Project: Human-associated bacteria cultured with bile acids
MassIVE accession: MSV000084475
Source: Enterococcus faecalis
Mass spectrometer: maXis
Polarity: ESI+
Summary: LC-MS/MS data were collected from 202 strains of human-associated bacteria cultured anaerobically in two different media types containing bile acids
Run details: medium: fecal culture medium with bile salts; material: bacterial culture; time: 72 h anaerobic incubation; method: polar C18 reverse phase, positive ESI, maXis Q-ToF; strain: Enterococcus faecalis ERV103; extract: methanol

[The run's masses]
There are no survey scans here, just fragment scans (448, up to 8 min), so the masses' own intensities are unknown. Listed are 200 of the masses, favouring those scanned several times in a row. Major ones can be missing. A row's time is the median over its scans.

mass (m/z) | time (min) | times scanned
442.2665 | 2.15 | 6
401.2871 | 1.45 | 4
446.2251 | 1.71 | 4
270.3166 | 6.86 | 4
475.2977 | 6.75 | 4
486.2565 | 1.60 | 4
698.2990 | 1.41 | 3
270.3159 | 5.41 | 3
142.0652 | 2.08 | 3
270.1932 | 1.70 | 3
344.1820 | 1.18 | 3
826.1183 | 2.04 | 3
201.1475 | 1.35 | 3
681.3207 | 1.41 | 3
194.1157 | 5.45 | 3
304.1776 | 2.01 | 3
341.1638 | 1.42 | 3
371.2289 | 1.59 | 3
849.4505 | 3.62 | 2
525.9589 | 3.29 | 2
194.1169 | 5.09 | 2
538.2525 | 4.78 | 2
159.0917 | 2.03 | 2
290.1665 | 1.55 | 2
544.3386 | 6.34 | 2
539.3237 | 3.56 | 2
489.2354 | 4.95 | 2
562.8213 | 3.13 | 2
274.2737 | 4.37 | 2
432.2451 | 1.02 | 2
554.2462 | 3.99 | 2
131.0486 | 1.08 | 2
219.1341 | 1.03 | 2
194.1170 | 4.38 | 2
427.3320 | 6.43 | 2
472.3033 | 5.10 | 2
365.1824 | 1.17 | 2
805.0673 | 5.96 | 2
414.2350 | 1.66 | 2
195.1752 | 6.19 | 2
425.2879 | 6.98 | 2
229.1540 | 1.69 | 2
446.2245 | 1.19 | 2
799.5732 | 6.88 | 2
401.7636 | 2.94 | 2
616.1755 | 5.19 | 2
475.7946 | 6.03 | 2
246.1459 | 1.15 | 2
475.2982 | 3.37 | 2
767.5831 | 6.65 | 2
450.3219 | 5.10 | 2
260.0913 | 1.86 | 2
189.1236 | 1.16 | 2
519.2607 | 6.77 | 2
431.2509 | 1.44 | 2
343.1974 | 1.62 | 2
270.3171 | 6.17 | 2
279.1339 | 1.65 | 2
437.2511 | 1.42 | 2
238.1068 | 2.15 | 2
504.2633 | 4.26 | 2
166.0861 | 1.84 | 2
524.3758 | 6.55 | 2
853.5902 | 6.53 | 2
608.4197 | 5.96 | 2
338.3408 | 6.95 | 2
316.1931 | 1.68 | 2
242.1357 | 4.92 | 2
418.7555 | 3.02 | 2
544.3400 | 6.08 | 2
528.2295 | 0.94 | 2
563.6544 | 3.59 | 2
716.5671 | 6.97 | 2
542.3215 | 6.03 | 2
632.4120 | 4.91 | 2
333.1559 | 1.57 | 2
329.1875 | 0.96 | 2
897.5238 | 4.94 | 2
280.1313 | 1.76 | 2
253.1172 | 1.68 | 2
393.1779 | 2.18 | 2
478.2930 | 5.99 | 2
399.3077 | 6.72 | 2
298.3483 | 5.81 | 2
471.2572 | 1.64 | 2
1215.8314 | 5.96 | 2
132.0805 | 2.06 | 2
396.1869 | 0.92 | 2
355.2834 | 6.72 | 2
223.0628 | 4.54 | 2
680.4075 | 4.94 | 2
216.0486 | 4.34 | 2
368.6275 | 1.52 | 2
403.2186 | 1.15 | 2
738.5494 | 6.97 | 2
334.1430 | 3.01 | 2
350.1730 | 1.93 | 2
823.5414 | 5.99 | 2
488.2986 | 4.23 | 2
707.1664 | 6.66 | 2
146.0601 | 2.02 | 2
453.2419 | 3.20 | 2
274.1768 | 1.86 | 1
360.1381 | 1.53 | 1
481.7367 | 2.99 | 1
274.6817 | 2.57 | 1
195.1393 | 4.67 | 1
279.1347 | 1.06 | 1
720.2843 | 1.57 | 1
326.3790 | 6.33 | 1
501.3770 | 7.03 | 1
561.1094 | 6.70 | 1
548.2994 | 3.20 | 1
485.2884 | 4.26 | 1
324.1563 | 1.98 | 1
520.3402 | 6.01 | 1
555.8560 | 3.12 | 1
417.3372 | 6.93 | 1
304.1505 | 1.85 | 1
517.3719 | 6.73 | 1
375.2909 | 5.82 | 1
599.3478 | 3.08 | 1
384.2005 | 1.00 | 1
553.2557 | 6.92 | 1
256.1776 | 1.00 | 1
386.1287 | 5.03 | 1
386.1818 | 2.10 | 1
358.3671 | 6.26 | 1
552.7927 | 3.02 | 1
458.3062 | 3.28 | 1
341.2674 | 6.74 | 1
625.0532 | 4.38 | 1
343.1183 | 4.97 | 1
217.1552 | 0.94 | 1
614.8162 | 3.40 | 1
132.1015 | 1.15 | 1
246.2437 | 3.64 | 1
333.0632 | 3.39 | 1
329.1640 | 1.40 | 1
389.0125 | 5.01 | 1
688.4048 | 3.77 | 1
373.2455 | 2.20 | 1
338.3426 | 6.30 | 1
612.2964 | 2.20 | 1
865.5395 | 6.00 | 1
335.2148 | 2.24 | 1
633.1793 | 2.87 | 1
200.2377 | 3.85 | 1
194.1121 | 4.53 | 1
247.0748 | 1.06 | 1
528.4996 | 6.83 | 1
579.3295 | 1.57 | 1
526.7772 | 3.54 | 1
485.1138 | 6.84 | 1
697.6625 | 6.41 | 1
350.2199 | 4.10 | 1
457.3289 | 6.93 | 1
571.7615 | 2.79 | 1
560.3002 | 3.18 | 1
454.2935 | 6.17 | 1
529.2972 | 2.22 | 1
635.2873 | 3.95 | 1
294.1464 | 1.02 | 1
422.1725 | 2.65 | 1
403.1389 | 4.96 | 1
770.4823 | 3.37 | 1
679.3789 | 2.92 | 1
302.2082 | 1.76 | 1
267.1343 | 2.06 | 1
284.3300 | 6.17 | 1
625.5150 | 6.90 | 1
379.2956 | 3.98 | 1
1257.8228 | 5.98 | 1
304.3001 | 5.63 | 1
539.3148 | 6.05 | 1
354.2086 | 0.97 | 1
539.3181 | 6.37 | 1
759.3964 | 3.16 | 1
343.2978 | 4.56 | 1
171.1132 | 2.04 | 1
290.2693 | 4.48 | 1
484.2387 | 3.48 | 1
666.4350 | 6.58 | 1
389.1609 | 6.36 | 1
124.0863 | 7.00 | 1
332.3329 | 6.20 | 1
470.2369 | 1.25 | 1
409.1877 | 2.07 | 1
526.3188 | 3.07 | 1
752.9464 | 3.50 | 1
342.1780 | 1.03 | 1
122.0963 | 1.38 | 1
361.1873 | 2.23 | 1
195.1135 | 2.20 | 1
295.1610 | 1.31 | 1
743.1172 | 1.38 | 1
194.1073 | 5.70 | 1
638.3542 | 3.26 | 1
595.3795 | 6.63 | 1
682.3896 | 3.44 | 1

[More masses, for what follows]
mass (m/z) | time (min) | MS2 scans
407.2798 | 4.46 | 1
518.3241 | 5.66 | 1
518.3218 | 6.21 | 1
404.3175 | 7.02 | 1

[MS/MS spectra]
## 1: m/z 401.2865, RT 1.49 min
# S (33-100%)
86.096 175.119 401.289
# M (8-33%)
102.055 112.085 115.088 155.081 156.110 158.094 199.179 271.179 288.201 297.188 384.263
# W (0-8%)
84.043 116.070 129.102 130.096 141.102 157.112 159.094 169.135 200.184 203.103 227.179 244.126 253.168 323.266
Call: C18H36N6O4, [M+H]+: IIR or an isomer (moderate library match). C(=O)(NC(CCCN=C(N)N)C(=O)O)C(NC(=O)C(N)C(C)CC)C(C)CC. Class: Organic Polymers > Polypeptides.
Annotated peaks: m/z 401.289 precursor | m/z 288.201 C12H26N5O3+ | m/z 175.119 C6H15N4O2+ | m/z 129.102 C6H13N2O+ | m/z 116.070 C5H10NO2+ | m/z 102.055 C4H8NO2+ | m/z 86.096 C5H12N+

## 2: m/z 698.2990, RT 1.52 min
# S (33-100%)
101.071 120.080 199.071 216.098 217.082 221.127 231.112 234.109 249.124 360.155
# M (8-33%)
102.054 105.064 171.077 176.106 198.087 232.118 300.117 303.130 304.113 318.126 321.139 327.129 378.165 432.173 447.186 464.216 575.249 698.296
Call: Ion C29H44N7O13+, likely [M+H]+ of C29H43N7O13; structure open. Likely class: Carboxylic acids and derivatives.
Possible structures for C29H43N7O13 [M+H]+ (probability): CC(O)C(NC(=O)C(N)Cc1ccccc1)C(=O)NC(CCC(=O)O)C(=O)NC(CO)C(=O)NC(CCC(N)=O)C(=O)NC(CO)C(=O)O (in silico): 0.17 | not listed: 0.83
Annotated peaks: m/z 698.296 precursor | m/z 575.249 C26H35N6O9+ | m/z 249.124 C13H17N2O3+ | m/z 231.112 C13H15N2O2+ | m/z 199.071 C8H11N2O4+ | m/z 198.087 C8H12N3O3+ | m/z 176.106 C9H12N4+• | m/z 171.077 C7H11N2O3+ | m/z 120.080 C8H10N+ | m/z 102.054 C4H8NO2+ | m/z 101.071 C4H9N2O+

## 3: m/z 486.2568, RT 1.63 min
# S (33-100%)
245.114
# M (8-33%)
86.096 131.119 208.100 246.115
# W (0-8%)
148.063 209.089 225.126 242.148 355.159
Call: Ion C21H36N5O8+, likely [M+H]+ of C21H35N5O8; structure open.
Possible structures for C21H35N5O8 [M+H]+ (probability): CC(C)CC(N)C(=O)NC(CCC(N)=O)C(=O)N1CCCC1C(=O)NC(CCC(=O)O)C(=O)O (in silico): 0.10 | CCC(C)C(N)C(=O)NC(CCC(N)=O)C(=O)N1CCCC1C(=O)NC(CCC(=O)O)C(=O)O (in silico): 0.07 | not listed: 0.83
Annotated peaks: m/z 245.114 C10H17N2O5+ | m/z 209.089 C5H13N4O5+ | m/z 131.119 C6H15N2O+ | m/z 86.096 C5H12N+

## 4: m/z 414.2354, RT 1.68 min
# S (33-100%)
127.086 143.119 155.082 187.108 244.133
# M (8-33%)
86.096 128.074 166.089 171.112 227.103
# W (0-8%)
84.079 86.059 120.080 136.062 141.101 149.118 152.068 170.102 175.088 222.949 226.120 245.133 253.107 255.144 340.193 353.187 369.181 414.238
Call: Tentatively CC(N)C(=O)NC(C(=O)NCC(=O)N1CCCC1C(=O)NC(C)C(=O)O)C(C)C or a related isomer (C18H31N5O6, [M+H]+). Likely class: Polypeptides.
Annotated peaks: m/z 414.238 precursor | m/z 255.144 C11H19N4O3+ | m/z 253.107 C13H17O5+ | m/z 244.133 C15H18NO2+ | m/z 227.103 C10H15N2O4+ | m/z 187.108 C8H15N2O3+ | m/z 175.088 C10H11N2O+ | m/z 171.112 C8H15N2O2+ | m/z 155.082 C7H11N2O2+ | m/z 149.118 C7H17O3+ | m/z 143.119 C7H15N2O+ | m/z 141.101 C7H13N2O+ | m/z 136.062 C5H6N5+ | m/z 86.096 C5H12N+

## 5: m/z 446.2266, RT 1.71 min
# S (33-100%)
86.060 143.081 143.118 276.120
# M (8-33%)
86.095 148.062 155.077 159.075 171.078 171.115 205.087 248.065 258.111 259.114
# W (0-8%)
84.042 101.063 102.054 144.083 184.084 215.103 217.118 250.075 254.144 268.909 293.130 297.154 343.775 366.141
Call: Ion C18H32N5O8+, likely [M+H]+ of C18H31N5O8; structure open.
Possible structures for C18H31N5O8 [M+H]+ (probability): CC(C)CC(NC(=O)CN)C(=O)N1CC(O)CC1C(=O)NCC(=O)NC(CO)C(=O)O (in silico): 0.07 | CCC(C)C(NC(=O)CN)C(=O)N1CC(O)CC1C(=O)NCC(=O)NC(CO)C(=O)O (in silico): 0.04 | not listed: 0.89
Annotated peaks: m/z 366.141 C15H20N5O6+ | m/z 258.111 C12H18O6+• | m/z 254.144 C7H20N5O5+ | m/z 217.118 C9H17N2O4+ | m/z 215.103 C9H15N2O4+ | m/z 205.087 C12H13O3+ | m/z 171.078 C10H9N3+• | m/z 148.062 C6H6N5+ | m/z 143.118 C7H15N2O+ | m/z 86.060 C4H8NO+

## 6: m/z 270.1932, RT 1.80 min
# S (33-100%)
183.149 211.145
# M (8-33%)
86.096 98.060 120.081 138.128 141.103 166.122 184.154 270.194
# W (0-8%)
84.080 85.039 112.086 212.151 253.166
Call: Ion C12H24N5O2+, likely [M+H]+ of C12H23N5O2; structure open. Likely class: Carboxylic acids and derivatives.
Possible structures for C12H23N5O2 [M+H]+ (probability): cyclo(L-Leu-Arg), CC(C)CC1NC(=O)C(CCCNC(=N)N)NC1=O: 0.44 | CCC(C)C1NC(=O)C(CCCNC(=N)N)NC1=O (in silico): 0.07 | not listed: 0.49
Annotated peaks: m/z 270.194 precursor | m/z 253.166 C12H21N4O2+ | m/z 212.151 C9H18N5O+ | m/z 211.145 C11H19N2O2+ | m/z 183.149 C10H19N2O+ | m/z 166.122 C10H16NO+ | m/z 141.103 C7H13N2O+ | m/z 138.128 C9H16N+ | m/z 120.081 C8H10N+ | m/z 112.086 C5H10N3+ | m/z 98.060 C5H8NO+ | m/z 86.096 C5H12N+ | m/z 85.039 C3H5N2O+ | m/z 84.080 C5H10N+

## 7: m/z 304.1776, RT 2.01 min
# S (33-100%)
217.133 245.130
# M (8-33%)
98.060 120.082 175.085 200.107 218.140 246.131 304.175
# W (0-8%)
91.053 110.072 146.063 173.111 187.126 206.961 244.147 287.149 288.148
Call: [M+H]+ of C15H21N5O2; probably N=C(N)NCCCC1NC(=O)C(Cc2ccccc2)NC1=O or a near isomer. Likely class: Carboxylic acids and derivatives.
Annotated peaks: m/z 304.175 precursor | m/z 287.149 C15H19N4O2+ | m/z 245.130 C14H17N2O2+ | m/z 218.140 C11H16N5+ | m/z 217.133 C13H17N2O+ | m/z 200.107 C13H14NO+ | m/z 175.085 C8H9N5+• | m/z 120.082 C8H10N+ | m/z 98.060 C5H8NO+

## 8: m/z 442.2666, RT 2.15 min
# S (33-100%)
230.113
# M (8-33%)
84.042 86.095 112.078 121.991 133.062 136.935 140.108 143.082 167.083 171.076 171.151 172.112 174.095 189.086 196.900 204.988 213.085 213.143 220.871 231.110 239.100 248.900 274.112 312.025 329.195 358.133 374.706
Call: Ion C20H36N5O6+, likely [M+H]+ of C20H35N5O6; structure open. This scan alone may not settle the call.
Possible structures for C20H35N5O6 [M+H]+ (probability): CC(C)CC(N)C(=O)NC(C(=O)N1CCCC1C(=O)NC(CC(N)=O)C(=O)O)C(C)C (in silico): 0.08 | CCC(C)C(N)C(=O)NC(C(=O)N1CCCC1C(=O)NC(CC(N)=O)C(=O)O)C(C)C (in silico): 0.05 | not listed: 0.87
Annotated peaks: m/z 329.195 C17H29O6+ | m/z 239.100 C9H13N5O3+• | m/z 231.110 C8H15N4O4+ | m/z 230.113 C9H16N3O4+ | m/z 213.085 C7H11N5O3+• | m/z 189.086 C7H13N2O4+ | m/z 172.112 C12H14N+ | m/z 171.076 C7H11N2O3+ | m/z 143.082 C6H11N2O2+ | m/z 133.062 C4H9N2O3+

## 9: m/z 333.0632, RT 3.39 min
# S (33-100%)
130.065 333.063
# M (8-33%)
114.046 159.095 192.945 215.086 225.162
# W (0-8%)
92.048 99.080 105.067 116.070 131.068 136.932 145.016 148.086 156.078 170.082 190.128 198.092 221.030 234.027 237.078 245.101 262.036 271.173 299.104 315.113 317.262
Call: [M+Na]+ of C12H14N4O4S; probably Sulfadimethoxine, COc1cc(NS(=O)(=O)c2ccc(N)cc2)nc(OC)n1 or a near isomer. Another ion of the same compound would help confirm this.
Annotated peaks: m/z 333.063 precursor | m/z 245.101 C10H14N4NaO2+ | m/z 170.082 C9H11N2Na+• | m/z 156.078 C9H11NNa+ | m/z 148.086 C8H10N3+ | m/z 130.065 C9H8N+ | m/z 116.070 C5H10NO2+ | m/z 114.046 C9H6+• | m/z 99.080 C6H11O+ | m/z 92.048 C4H7NNa+

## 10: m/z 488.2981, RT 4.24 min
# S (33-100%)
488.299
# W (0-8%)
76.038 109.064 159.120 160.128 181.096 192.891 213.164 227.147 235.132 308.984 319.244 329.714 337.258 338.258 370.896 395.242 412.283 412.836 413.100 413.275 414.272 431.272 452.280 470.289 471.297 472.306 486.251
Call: Tentatively glycocholic acid, CC(CCC(=O)NCC(=O)O)C1CCC2C3C(O)CC4CC(O)CCC4(C)C3CC(O)C12C or a related isomer (C26H43NO6, [M+Na]+). Likely class: Steroids and steroid derivatives.
Annotated peaks: m/z 488.299 precursor | m/z 471.297 C26H42NNaO5+• | m/z 470.289 C26H41NNaO5+ | m/z 414.272 C24H39NaO4+• | m/z 338.258 C22H35NaO+• | m/z 337.258 C17H37O6+ | m/z 319.244 C24H31+ | m/z 235.132 C14H19O3+ | m/z 213.164 C16H21+

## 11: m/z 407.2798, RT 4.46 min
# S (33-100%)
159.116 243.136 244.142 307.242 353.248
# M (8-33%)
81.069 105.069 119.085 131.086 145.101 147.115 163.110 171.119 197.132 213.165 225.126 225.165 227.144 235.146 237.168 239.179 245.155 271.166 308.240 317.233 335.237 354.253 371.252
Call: [M+H]+ of C24H38O5, probably 3-alpha-7-beta-12-keto, CC(CCC(=O)O)C1CCC2C3C(O)CC4CC(O)CCC4(C)C3CC(=O)C12C.

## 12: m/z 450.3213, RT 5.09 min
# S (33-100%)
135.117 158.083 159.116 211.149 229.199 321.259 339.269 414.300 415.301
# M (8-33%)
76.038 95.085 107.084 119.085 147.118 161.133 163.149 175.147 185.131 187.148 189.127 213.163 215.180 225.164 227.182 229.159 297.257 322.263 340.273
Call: Formula C26H43NO5, ion [M+H]+. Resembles Glycoursodeoxycholic acid (C12CC(O)CCC1(C)C1CCC3(C)C(C(C)CCC(=O)NCC(=O)O)CCC3C1C(O)C2) but not peak for peak; possibly an isomer. Ambiguous: glycodeoxycholic acid (CC(CCC(=O)NCC(=O)O)C1CCC2C3CCC4CC(O)CCC4(C)C3CC(O)C12C) fits too. Class: Steroids and steroid derivatives.
Annotated peaks: m/z 414.300 C26H40NO3+ | m/z 339.269 C24H35O+ | m/z 321.259 C24H33+ | m/z 229.159 C16H21O+ | m/z 225.164 C17H21+ | m/z 215.180 C16H23+ | m/z 213.163 C16H21+ | m/z 211.149 C16H19+ | m/z 189.127 C13H17O+ | m/z 187.148 C14H19+ | m/z 161.133 C12H17+ | m/z 159.116 C12H15+ | m/z 147.118 C11H15+ | m/z 135.117 C10H15+ | m/z 119.085 C9H11+ | m/z 95.085 C7H11+ | m/z 76.038 C2H6NO2+

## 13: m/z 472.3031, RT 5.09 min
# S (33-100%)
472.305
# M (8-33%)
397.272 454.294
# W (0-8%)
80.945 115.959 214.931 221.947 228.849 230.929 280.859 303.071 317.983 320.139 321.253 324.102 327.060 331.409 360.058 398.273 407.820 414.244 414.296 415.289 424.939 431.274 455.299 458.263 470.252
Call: Elutes with scan 12, and together they fit one molecule, C26H43NO5, as [M+H]+ there and [M+Na]+ here. Without that clue: Tentatively glycodeoxycholic acid, CC(CCC(=O)NCC(=O)O)C1CCC2C3CCC4CC(O)CCC4(C)C3CC(O)C12C or a related isomer (C26H43NO5, [M+Na]+).

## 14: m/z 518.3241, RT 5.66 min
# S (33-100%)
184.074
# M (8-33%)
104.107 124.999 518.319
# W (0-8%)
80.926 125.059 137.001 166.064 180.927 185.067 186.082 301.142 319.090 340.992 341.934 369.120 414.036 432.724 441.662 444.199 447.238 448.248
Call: Level 3: LPC 18:3 | C26H48NO7P | [M+H]+.
Annotated peaks: m/z 518.319 precursor | m/z 448.248 C21H39NO7P+ | m/z 301.142 C11H26O7P+ | m/z 184.074 C5H15NO4P+ | m/z 166.064 C12H8N+ | m/z 125.059 C7H9O2+ | m/z 124.999 C2H6O4P+ | m/z 104.107 C5H14NO+

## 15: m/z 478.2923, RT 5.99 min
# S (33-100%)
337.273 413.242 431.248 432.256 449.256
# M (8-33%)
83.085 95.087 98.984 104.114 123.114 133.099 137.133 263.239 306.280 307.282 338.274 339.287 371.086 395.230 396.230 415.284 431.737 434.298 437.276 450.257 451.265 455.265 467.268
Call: Lipid: LPE 18:2 (C23H44NO7P, [M+H]+). The chain is known only by its carbons and double bonds.
Annotated peaks: m/z 396.230 C21H35NO4P+ | m/z 337.273 C21H37O3+ | m/z 306.280 C20H36NO+ | m/z 137.133 C10H17+ | m/z 98.984 H4O4P+ | m/z 83.085 C6H11+

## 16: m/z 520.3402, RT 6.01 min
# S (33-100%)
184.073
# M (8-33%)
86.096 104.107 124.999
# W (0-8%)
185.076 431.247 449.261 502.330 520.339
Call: Fragments are those of a lysophosphatidylcholine. Mass fits LPC 18:2, C26H50NO7P, as [M+H]+.
Annotated peaks: m/z 520.339 precursor | m/z 502.330 C26H49NO6P+ | m/z 184.073 C5H15NO4P+ | m/z 124.999 C2H6O4P+ | m/z 104.107 C5H14NO+ | m/z 86.096 C5H12N+

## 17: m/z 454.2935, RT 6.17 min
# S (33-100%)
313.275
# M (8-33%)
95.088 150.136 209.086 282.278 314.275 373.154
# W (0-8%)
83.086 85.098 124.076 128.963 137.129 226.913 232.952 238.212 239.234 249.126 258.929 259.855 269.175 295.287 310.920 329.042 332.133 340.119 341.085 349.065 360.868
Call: lysophosphatidylethanolamine; LPE 16:0; C21H44NO7P; [M+H]+. The spectrum gives chain length, not branching or attachment site.
Annotated peaks: m/z 313.275 C19H37O3+ | m/z 282.278 C18H36NO+ | m/z 249.126 C11H22O4P+ | m/z 124.076 C7H10NO+ | m/z 83.086 C6H11+

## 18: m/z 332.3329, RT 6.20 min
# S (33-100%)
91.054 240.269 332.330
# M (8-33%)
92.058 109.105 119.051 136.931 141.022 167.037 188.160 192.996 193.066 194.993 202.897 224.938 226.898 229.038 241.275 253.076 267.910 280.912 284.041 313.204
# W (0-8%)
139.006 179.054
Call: Tentatively Benzyl-dimethyl-tetradecylammonium, CCCCCCCCCCCCCC[N+](C)(C)Cc1ccccc1 or a related isomer (C23H42N, [M]+). Likely class: Benzene and substituted derivatives. This scan alone may not settle the call.
Annotated peaks: m/z 332.330 precursor | m/z 240.269 C16H34N+ | m/z 91.054 C7H7+

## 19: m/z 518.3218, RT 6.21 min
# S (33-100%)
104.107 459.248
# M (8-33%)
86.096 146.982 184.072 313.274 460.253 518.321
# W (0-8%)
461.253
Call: Level 3: C24H50NO7P | [M+Na]+ | LPC 16:0 or isomer. (lysophosphatidylcholine).
Annotated peaks: m/z 518.321 precursor | m/z 459.248 C21H41NaO7P+ | m/z 313.274 C19H37O3+ | m/z 146.982 C2H5NaO4P+ | m/z 104.107 C5H14NO+ | m/z 86.096 C5H12N+

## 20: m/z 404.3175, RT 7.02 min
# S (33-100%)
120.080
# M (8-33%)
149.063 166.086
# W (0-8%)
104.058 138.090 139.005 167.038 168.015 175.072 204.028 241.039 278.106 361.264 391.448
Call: Tentatively Phe-C16:0, CCCCCCCCCCCCCCCC(=O)NC(Cc1ccccc1)C(=O)O or a related isomer (C25H41NO3, [M+H]+). Likely class: Carboxylic acids and derivatives.
Possible structures for C25H41NO3 [M+H]+ (probability): Phe-C16:0, CCCCCCCCCCCCCCCC(=O)NC(Cc1ccccc1)C(=O)O: 0.15 | not listed: 0.85
Annotated peaks: m/z 166.086 C9H12NO2+ | m/z 120.080 C8H10N+

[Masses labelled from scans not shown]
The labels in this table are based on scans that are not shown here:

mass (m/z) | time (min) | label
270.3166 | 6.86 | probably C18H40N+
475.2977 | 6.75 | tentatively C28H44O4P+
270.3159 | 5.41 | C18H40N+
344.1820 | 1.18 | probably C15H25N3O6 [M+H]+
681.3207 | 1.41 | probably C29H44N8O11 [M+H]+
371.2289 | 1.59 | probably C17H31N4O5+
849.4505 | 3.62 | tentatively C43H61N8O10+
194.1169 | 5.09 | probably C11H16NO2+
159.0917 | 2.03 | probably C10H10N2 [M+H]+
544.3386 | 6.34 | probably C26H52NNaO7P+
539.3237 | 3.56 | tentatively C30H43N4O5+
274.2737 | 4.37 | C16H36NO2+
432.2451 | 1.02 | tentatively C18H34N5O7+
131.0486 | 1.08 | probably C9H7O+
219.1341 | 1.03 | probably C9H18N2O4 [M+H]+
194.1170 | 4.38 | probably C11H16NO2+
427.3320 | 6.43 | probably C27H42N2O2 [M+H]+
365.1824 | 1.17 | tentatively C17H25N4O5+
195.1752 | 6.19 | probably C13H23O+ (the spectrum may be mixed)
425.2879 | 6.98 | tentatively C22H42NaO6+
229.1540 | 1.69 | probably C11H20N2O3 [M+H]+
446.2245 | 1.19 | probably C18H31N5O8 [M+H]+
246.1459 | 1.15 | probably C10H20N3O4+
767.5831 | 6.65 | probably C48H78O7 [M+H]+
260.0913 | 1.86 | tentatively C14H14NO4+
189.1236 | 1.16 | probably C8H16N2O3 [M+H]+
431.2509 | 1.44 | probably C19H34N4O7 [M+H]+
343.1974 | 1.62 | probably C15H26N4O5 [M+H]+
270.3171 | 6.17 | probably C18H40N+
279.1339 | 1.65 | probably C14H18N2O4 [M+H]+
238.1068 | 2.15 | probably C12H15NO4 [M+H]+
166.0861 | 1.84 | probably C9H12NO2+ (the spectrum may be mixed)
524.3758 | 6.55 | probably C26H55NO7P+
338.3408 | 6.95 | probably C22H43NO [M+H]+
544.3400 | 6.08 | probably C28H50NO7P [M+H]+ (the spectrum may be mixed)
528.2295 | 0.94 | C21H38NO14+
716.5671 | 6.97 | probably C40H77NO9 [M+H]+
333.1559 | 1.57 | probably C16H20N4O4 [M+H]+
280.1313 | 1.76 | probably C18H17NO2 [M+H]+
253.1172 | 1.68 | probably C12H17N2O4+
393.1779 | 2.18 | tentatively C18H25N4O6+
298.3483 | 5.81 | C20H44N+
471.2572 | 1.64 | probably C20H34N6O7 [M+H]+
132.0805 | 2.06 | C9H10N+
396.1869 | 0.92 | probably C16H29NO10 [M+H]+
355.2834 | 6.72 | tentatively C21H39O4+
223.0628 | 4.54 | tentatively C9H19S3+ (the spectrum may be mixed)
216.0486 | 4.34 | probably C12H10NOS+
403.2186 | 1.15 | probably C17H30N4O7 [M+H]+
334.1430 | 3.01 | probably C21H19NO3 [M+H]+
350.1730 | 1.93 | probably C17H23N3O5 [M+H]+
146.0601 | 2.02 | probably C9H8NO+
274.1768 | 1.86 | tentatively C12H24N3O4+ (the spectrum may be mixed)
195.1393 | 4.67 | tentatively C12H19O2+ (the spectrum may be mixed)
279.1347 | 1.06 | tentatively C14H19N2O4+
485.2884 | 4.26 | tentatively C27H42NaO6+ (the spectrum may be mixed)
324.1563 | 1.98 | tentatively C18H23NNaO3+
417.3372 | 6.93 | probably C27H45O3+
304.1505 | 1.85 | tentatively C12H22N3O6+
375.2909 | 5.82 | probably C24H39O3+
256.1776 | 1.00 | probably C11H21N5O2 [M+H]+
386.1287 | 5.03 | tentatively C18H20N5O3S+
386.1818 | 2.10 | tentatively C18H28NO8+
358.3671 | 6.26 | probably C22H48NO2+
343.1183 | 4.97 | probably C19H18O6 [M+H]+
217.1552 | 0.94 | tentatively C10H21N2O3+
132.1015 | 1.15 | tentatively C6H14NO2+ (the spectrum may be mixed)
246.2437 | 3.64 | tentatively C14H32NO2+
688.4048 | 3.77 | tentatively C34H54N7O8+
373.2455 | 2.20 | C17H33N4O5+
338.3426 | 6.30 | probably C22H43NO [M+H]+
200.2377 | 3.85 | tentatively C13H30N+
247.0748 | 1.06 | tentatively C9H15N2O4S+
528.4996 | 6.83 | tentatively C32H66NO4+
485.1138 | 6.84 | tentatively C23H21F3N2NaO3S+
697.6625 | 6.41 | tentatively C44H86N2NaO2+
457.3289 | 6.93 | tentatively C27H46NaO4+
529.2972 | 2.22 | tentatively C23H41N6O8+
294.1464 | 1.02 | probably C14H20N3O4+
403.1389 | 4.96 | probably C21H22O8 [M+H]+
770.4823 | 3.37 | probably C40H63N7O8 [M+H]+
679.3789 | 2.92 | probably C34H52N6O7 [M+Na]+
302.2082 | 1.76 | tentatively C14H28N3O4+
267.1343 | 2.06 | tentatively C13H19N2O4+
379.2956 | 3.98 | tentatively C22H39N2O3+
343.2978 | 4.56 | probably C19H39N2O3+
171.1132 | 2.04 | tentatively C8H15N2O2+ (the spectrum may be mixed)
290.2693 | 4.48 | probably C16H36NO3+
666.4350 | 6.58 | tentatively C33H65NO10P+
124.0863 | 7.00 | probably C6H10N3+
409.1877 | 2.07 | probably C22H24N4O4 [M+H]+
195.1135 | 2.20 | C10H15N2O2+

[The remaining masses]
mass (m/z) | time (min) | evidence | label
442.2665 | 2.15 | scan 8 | probably C20H35N5O6 [M+H]+
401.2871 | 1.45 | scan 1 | tentatively IIR or an isomer, C18H36N6O4 [M+H]+
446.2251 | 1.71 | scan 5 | probably C18H31N5O8 [M+H]+
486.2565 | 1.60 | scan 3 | probably C21H35N5O8 [M+H]+
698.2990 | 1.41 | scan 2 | probably C29H43N7O13 [M+H]+
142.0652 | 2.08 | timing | probably [M+H-NH3]+ of the molecule that gives 159.0917 (C10H10N2)
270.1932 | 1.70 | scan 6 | probably C12H23N5O2 [M+H]+
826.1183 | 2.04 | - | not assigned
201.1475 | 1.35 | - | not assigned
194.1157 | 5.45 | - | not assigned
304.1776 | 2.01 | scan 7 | likely N=C(N)NCCCC1NC(=O)C(Cc2ccccc2)NC1=O or an isomer, C15H21N5O2 [M+H]+
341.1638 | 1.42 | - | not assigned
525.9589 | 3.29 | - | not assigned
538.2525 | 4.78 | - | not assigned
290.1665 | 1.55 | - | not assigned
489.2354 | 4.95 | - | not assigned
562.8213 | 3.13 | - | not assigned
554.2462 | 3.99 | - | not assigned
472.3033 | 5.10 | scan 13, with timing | tentatively glycodeoxycholic acid or an isomer, C26H43NO5 [M+Na]+, though it may just be [M+Na]+ of the molecule that gives 450.3219 (tentatively Glycoursodeoxycholic acid or an isomer)
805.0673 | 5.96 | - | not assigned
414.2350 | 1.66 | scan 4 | tentatively CC(N)C(=O)NC(C(=O)NCC(=O)N1CCCC1C(=O)NC(C)C(=O)O)C(C)C or an isomer, C18H31N5O6 [M+H]+
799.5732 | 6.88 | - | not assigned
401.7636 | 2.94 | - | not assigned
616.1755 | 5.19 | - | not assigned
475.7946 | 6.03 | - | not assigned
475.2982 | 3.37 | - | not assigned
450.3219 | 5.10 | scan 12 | tentatively Glycoursodeoxycholic acid or an isomer, C26H43NO5 [M+H]+
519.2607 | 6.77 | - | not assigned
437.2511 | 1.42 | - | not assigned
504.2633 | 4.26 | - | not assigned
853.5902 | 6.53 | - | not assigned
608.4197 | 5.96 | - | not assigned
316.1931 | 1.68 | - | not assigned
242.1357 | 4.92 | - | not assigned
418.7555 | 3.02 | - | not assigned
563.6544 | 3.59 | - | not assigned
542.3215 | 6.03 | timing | probably [M+Na]+ of the molecule that gives 520.3402 (LPC 18:2)
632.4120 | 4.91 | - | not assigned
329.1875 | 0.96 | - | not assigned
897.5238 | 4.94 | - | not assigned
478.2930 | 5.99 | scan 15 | LPE 18:2, C23H44NO7P [M+H]+
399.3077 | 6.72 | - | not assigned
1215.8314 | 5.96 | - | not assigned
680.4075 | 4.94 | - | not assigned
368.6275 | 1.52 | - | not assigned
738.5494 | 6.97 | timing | probably [M+Na]+ of the molecule that gives 716.5671 (C40H77NO9)
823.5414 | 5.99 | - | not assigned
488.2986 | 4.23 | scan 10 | tentatively glycocholic acid or an isomer, C26H43NO6 [M+Na]+
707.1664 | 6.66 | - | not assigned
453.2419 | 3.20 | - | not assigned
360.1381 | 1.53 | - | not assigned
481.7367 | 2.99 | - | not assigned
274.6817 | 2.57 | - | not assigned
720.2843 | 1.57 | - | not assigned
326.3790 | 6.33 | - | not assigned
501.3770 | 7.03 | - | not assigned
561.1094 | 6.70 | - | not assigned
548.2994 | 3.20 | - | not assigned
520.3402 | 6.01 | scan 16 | LPC 18:2, C26H50NO7P [M+H]+
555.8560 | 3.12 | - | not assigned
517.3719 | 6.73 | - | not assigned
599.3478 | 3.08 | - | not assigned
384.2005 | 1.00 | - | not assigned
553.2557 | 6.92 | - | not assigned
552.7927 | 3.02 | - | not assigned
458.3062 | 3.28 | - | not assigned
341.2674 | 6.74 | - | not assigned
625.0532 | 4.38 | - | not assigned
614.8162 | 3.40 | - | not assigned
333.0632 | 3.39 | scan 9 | likely Sulfadimethoxine or an isomer, C12H14N4O4S [M+Na]+, often an added standard
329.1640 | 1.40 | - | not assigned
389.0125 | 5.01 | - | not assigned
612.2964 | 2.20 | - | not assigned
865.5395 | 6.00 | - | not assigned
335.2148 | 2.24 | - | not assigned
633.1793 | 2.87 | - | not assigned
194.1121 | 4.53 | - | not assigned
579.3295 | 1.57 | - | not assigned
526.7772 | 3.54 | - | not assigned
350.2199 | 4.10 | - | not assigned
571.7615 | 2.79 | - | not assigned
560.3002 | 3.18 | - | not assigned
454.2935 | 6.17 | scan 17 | LPE 16:0, C21H44NO7P [M+H]+
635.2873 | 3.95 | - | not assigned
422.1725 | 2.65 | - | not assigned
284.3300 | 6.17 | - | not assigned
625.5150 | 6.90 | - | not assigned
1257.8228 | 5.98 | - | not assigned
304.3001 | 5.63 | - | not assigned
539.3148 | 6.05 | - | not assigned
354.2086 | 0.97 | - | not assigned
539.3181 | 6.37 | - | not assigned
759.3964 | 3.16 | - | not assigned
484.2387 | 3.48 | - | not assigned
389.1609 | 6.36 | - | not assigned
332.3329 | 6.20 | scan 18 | tentatively Benzyl-dimethyl-tetradecylammonium or an isomer, C23H42N [M]+, usually a lab contaminant
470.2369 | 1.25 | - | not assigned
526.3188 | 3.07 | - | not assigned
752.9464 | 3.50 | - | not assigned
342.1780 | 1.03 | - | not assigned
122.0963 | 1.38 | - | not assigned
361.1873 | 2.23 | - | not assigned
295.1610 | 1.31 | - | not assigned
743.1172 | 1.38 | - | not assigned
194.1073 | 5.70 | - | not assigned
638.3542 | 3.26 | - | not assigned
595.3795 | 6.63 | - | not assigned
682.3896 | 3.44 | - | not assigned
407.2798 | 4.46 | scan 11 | likely 3-alpha-7-beta-12-keto, C24H38O5 [M+H]+
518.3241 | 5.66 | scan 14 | LPC 18:3, C26H48NO7P [M+H]+
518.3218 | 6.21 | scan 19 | tentatively LPC 16:0 or an isomer, C24H50NO7P [M+Na]+
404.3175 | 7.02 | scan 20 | tentatively Phe-C16:0 or an isomer, C25H41NO3 [M+H]+

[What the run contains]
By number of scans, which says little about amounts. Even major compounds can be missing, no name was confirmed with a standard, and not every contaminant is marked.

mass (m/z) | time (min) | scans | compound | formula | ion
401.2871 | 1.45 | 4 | tentatively IIR or an isomer | C18H36N6O4 | [M+H]+
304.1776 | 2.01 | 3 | likely N=C(N)NCCCC1NC(=O)C(Cc2ccccc2)NC1=O or an isomer | C15H21N5O2 | [M+H]+
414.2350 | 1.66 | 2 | tentatively CC(N)C(=O)NC(C(=O)NCC(=O)N1CCCC1C(=O)NC(C)C(=O)O)C(C)C or an isomer | C18H31N5O6 | [M+H]+
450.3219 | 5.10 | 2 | tentatively Glycoursodeoxycholic acid or an isomer | C26H43NO5 | [M+H]+
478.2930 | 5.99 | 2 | LPE 18:2 | C23H44NO7P | [M+H]+
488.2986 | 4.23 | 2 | tentatively glycocholic acid or an isomer | C26H43NO6 | [M+Na]+
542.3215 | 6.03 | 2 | LPC 18:2 | C26H50NO7P | probably [M+Na]+
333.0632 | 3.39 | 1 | likely Sulfadimethoxine or an isomer, often an added standard | C12H14N4O4S | [M+Na]+
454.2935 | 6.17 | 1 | LPE 16:0 | C21H44NO7P | [M+H]+
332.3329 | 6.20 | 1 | tentatively Benzyl-dimethyl-tetradecylammonium or an isomer, usually a lab contaminant | C23H42N | [M]+
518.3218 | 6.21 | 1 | tentatively LPC 16:0 or an isomer | C24H50NO7P | [M+Na]+
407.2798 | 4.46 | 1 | likely 3-alpha-7-beta-12-keto | C24H38O5 | [M+H]+
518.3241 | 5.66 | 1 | LPC 18:3 | C26H48NO7P | [M+H]+
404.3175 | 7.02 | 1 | tentatively Phe-C16:0 or an isomer | C25H41NO3 | [M+H]+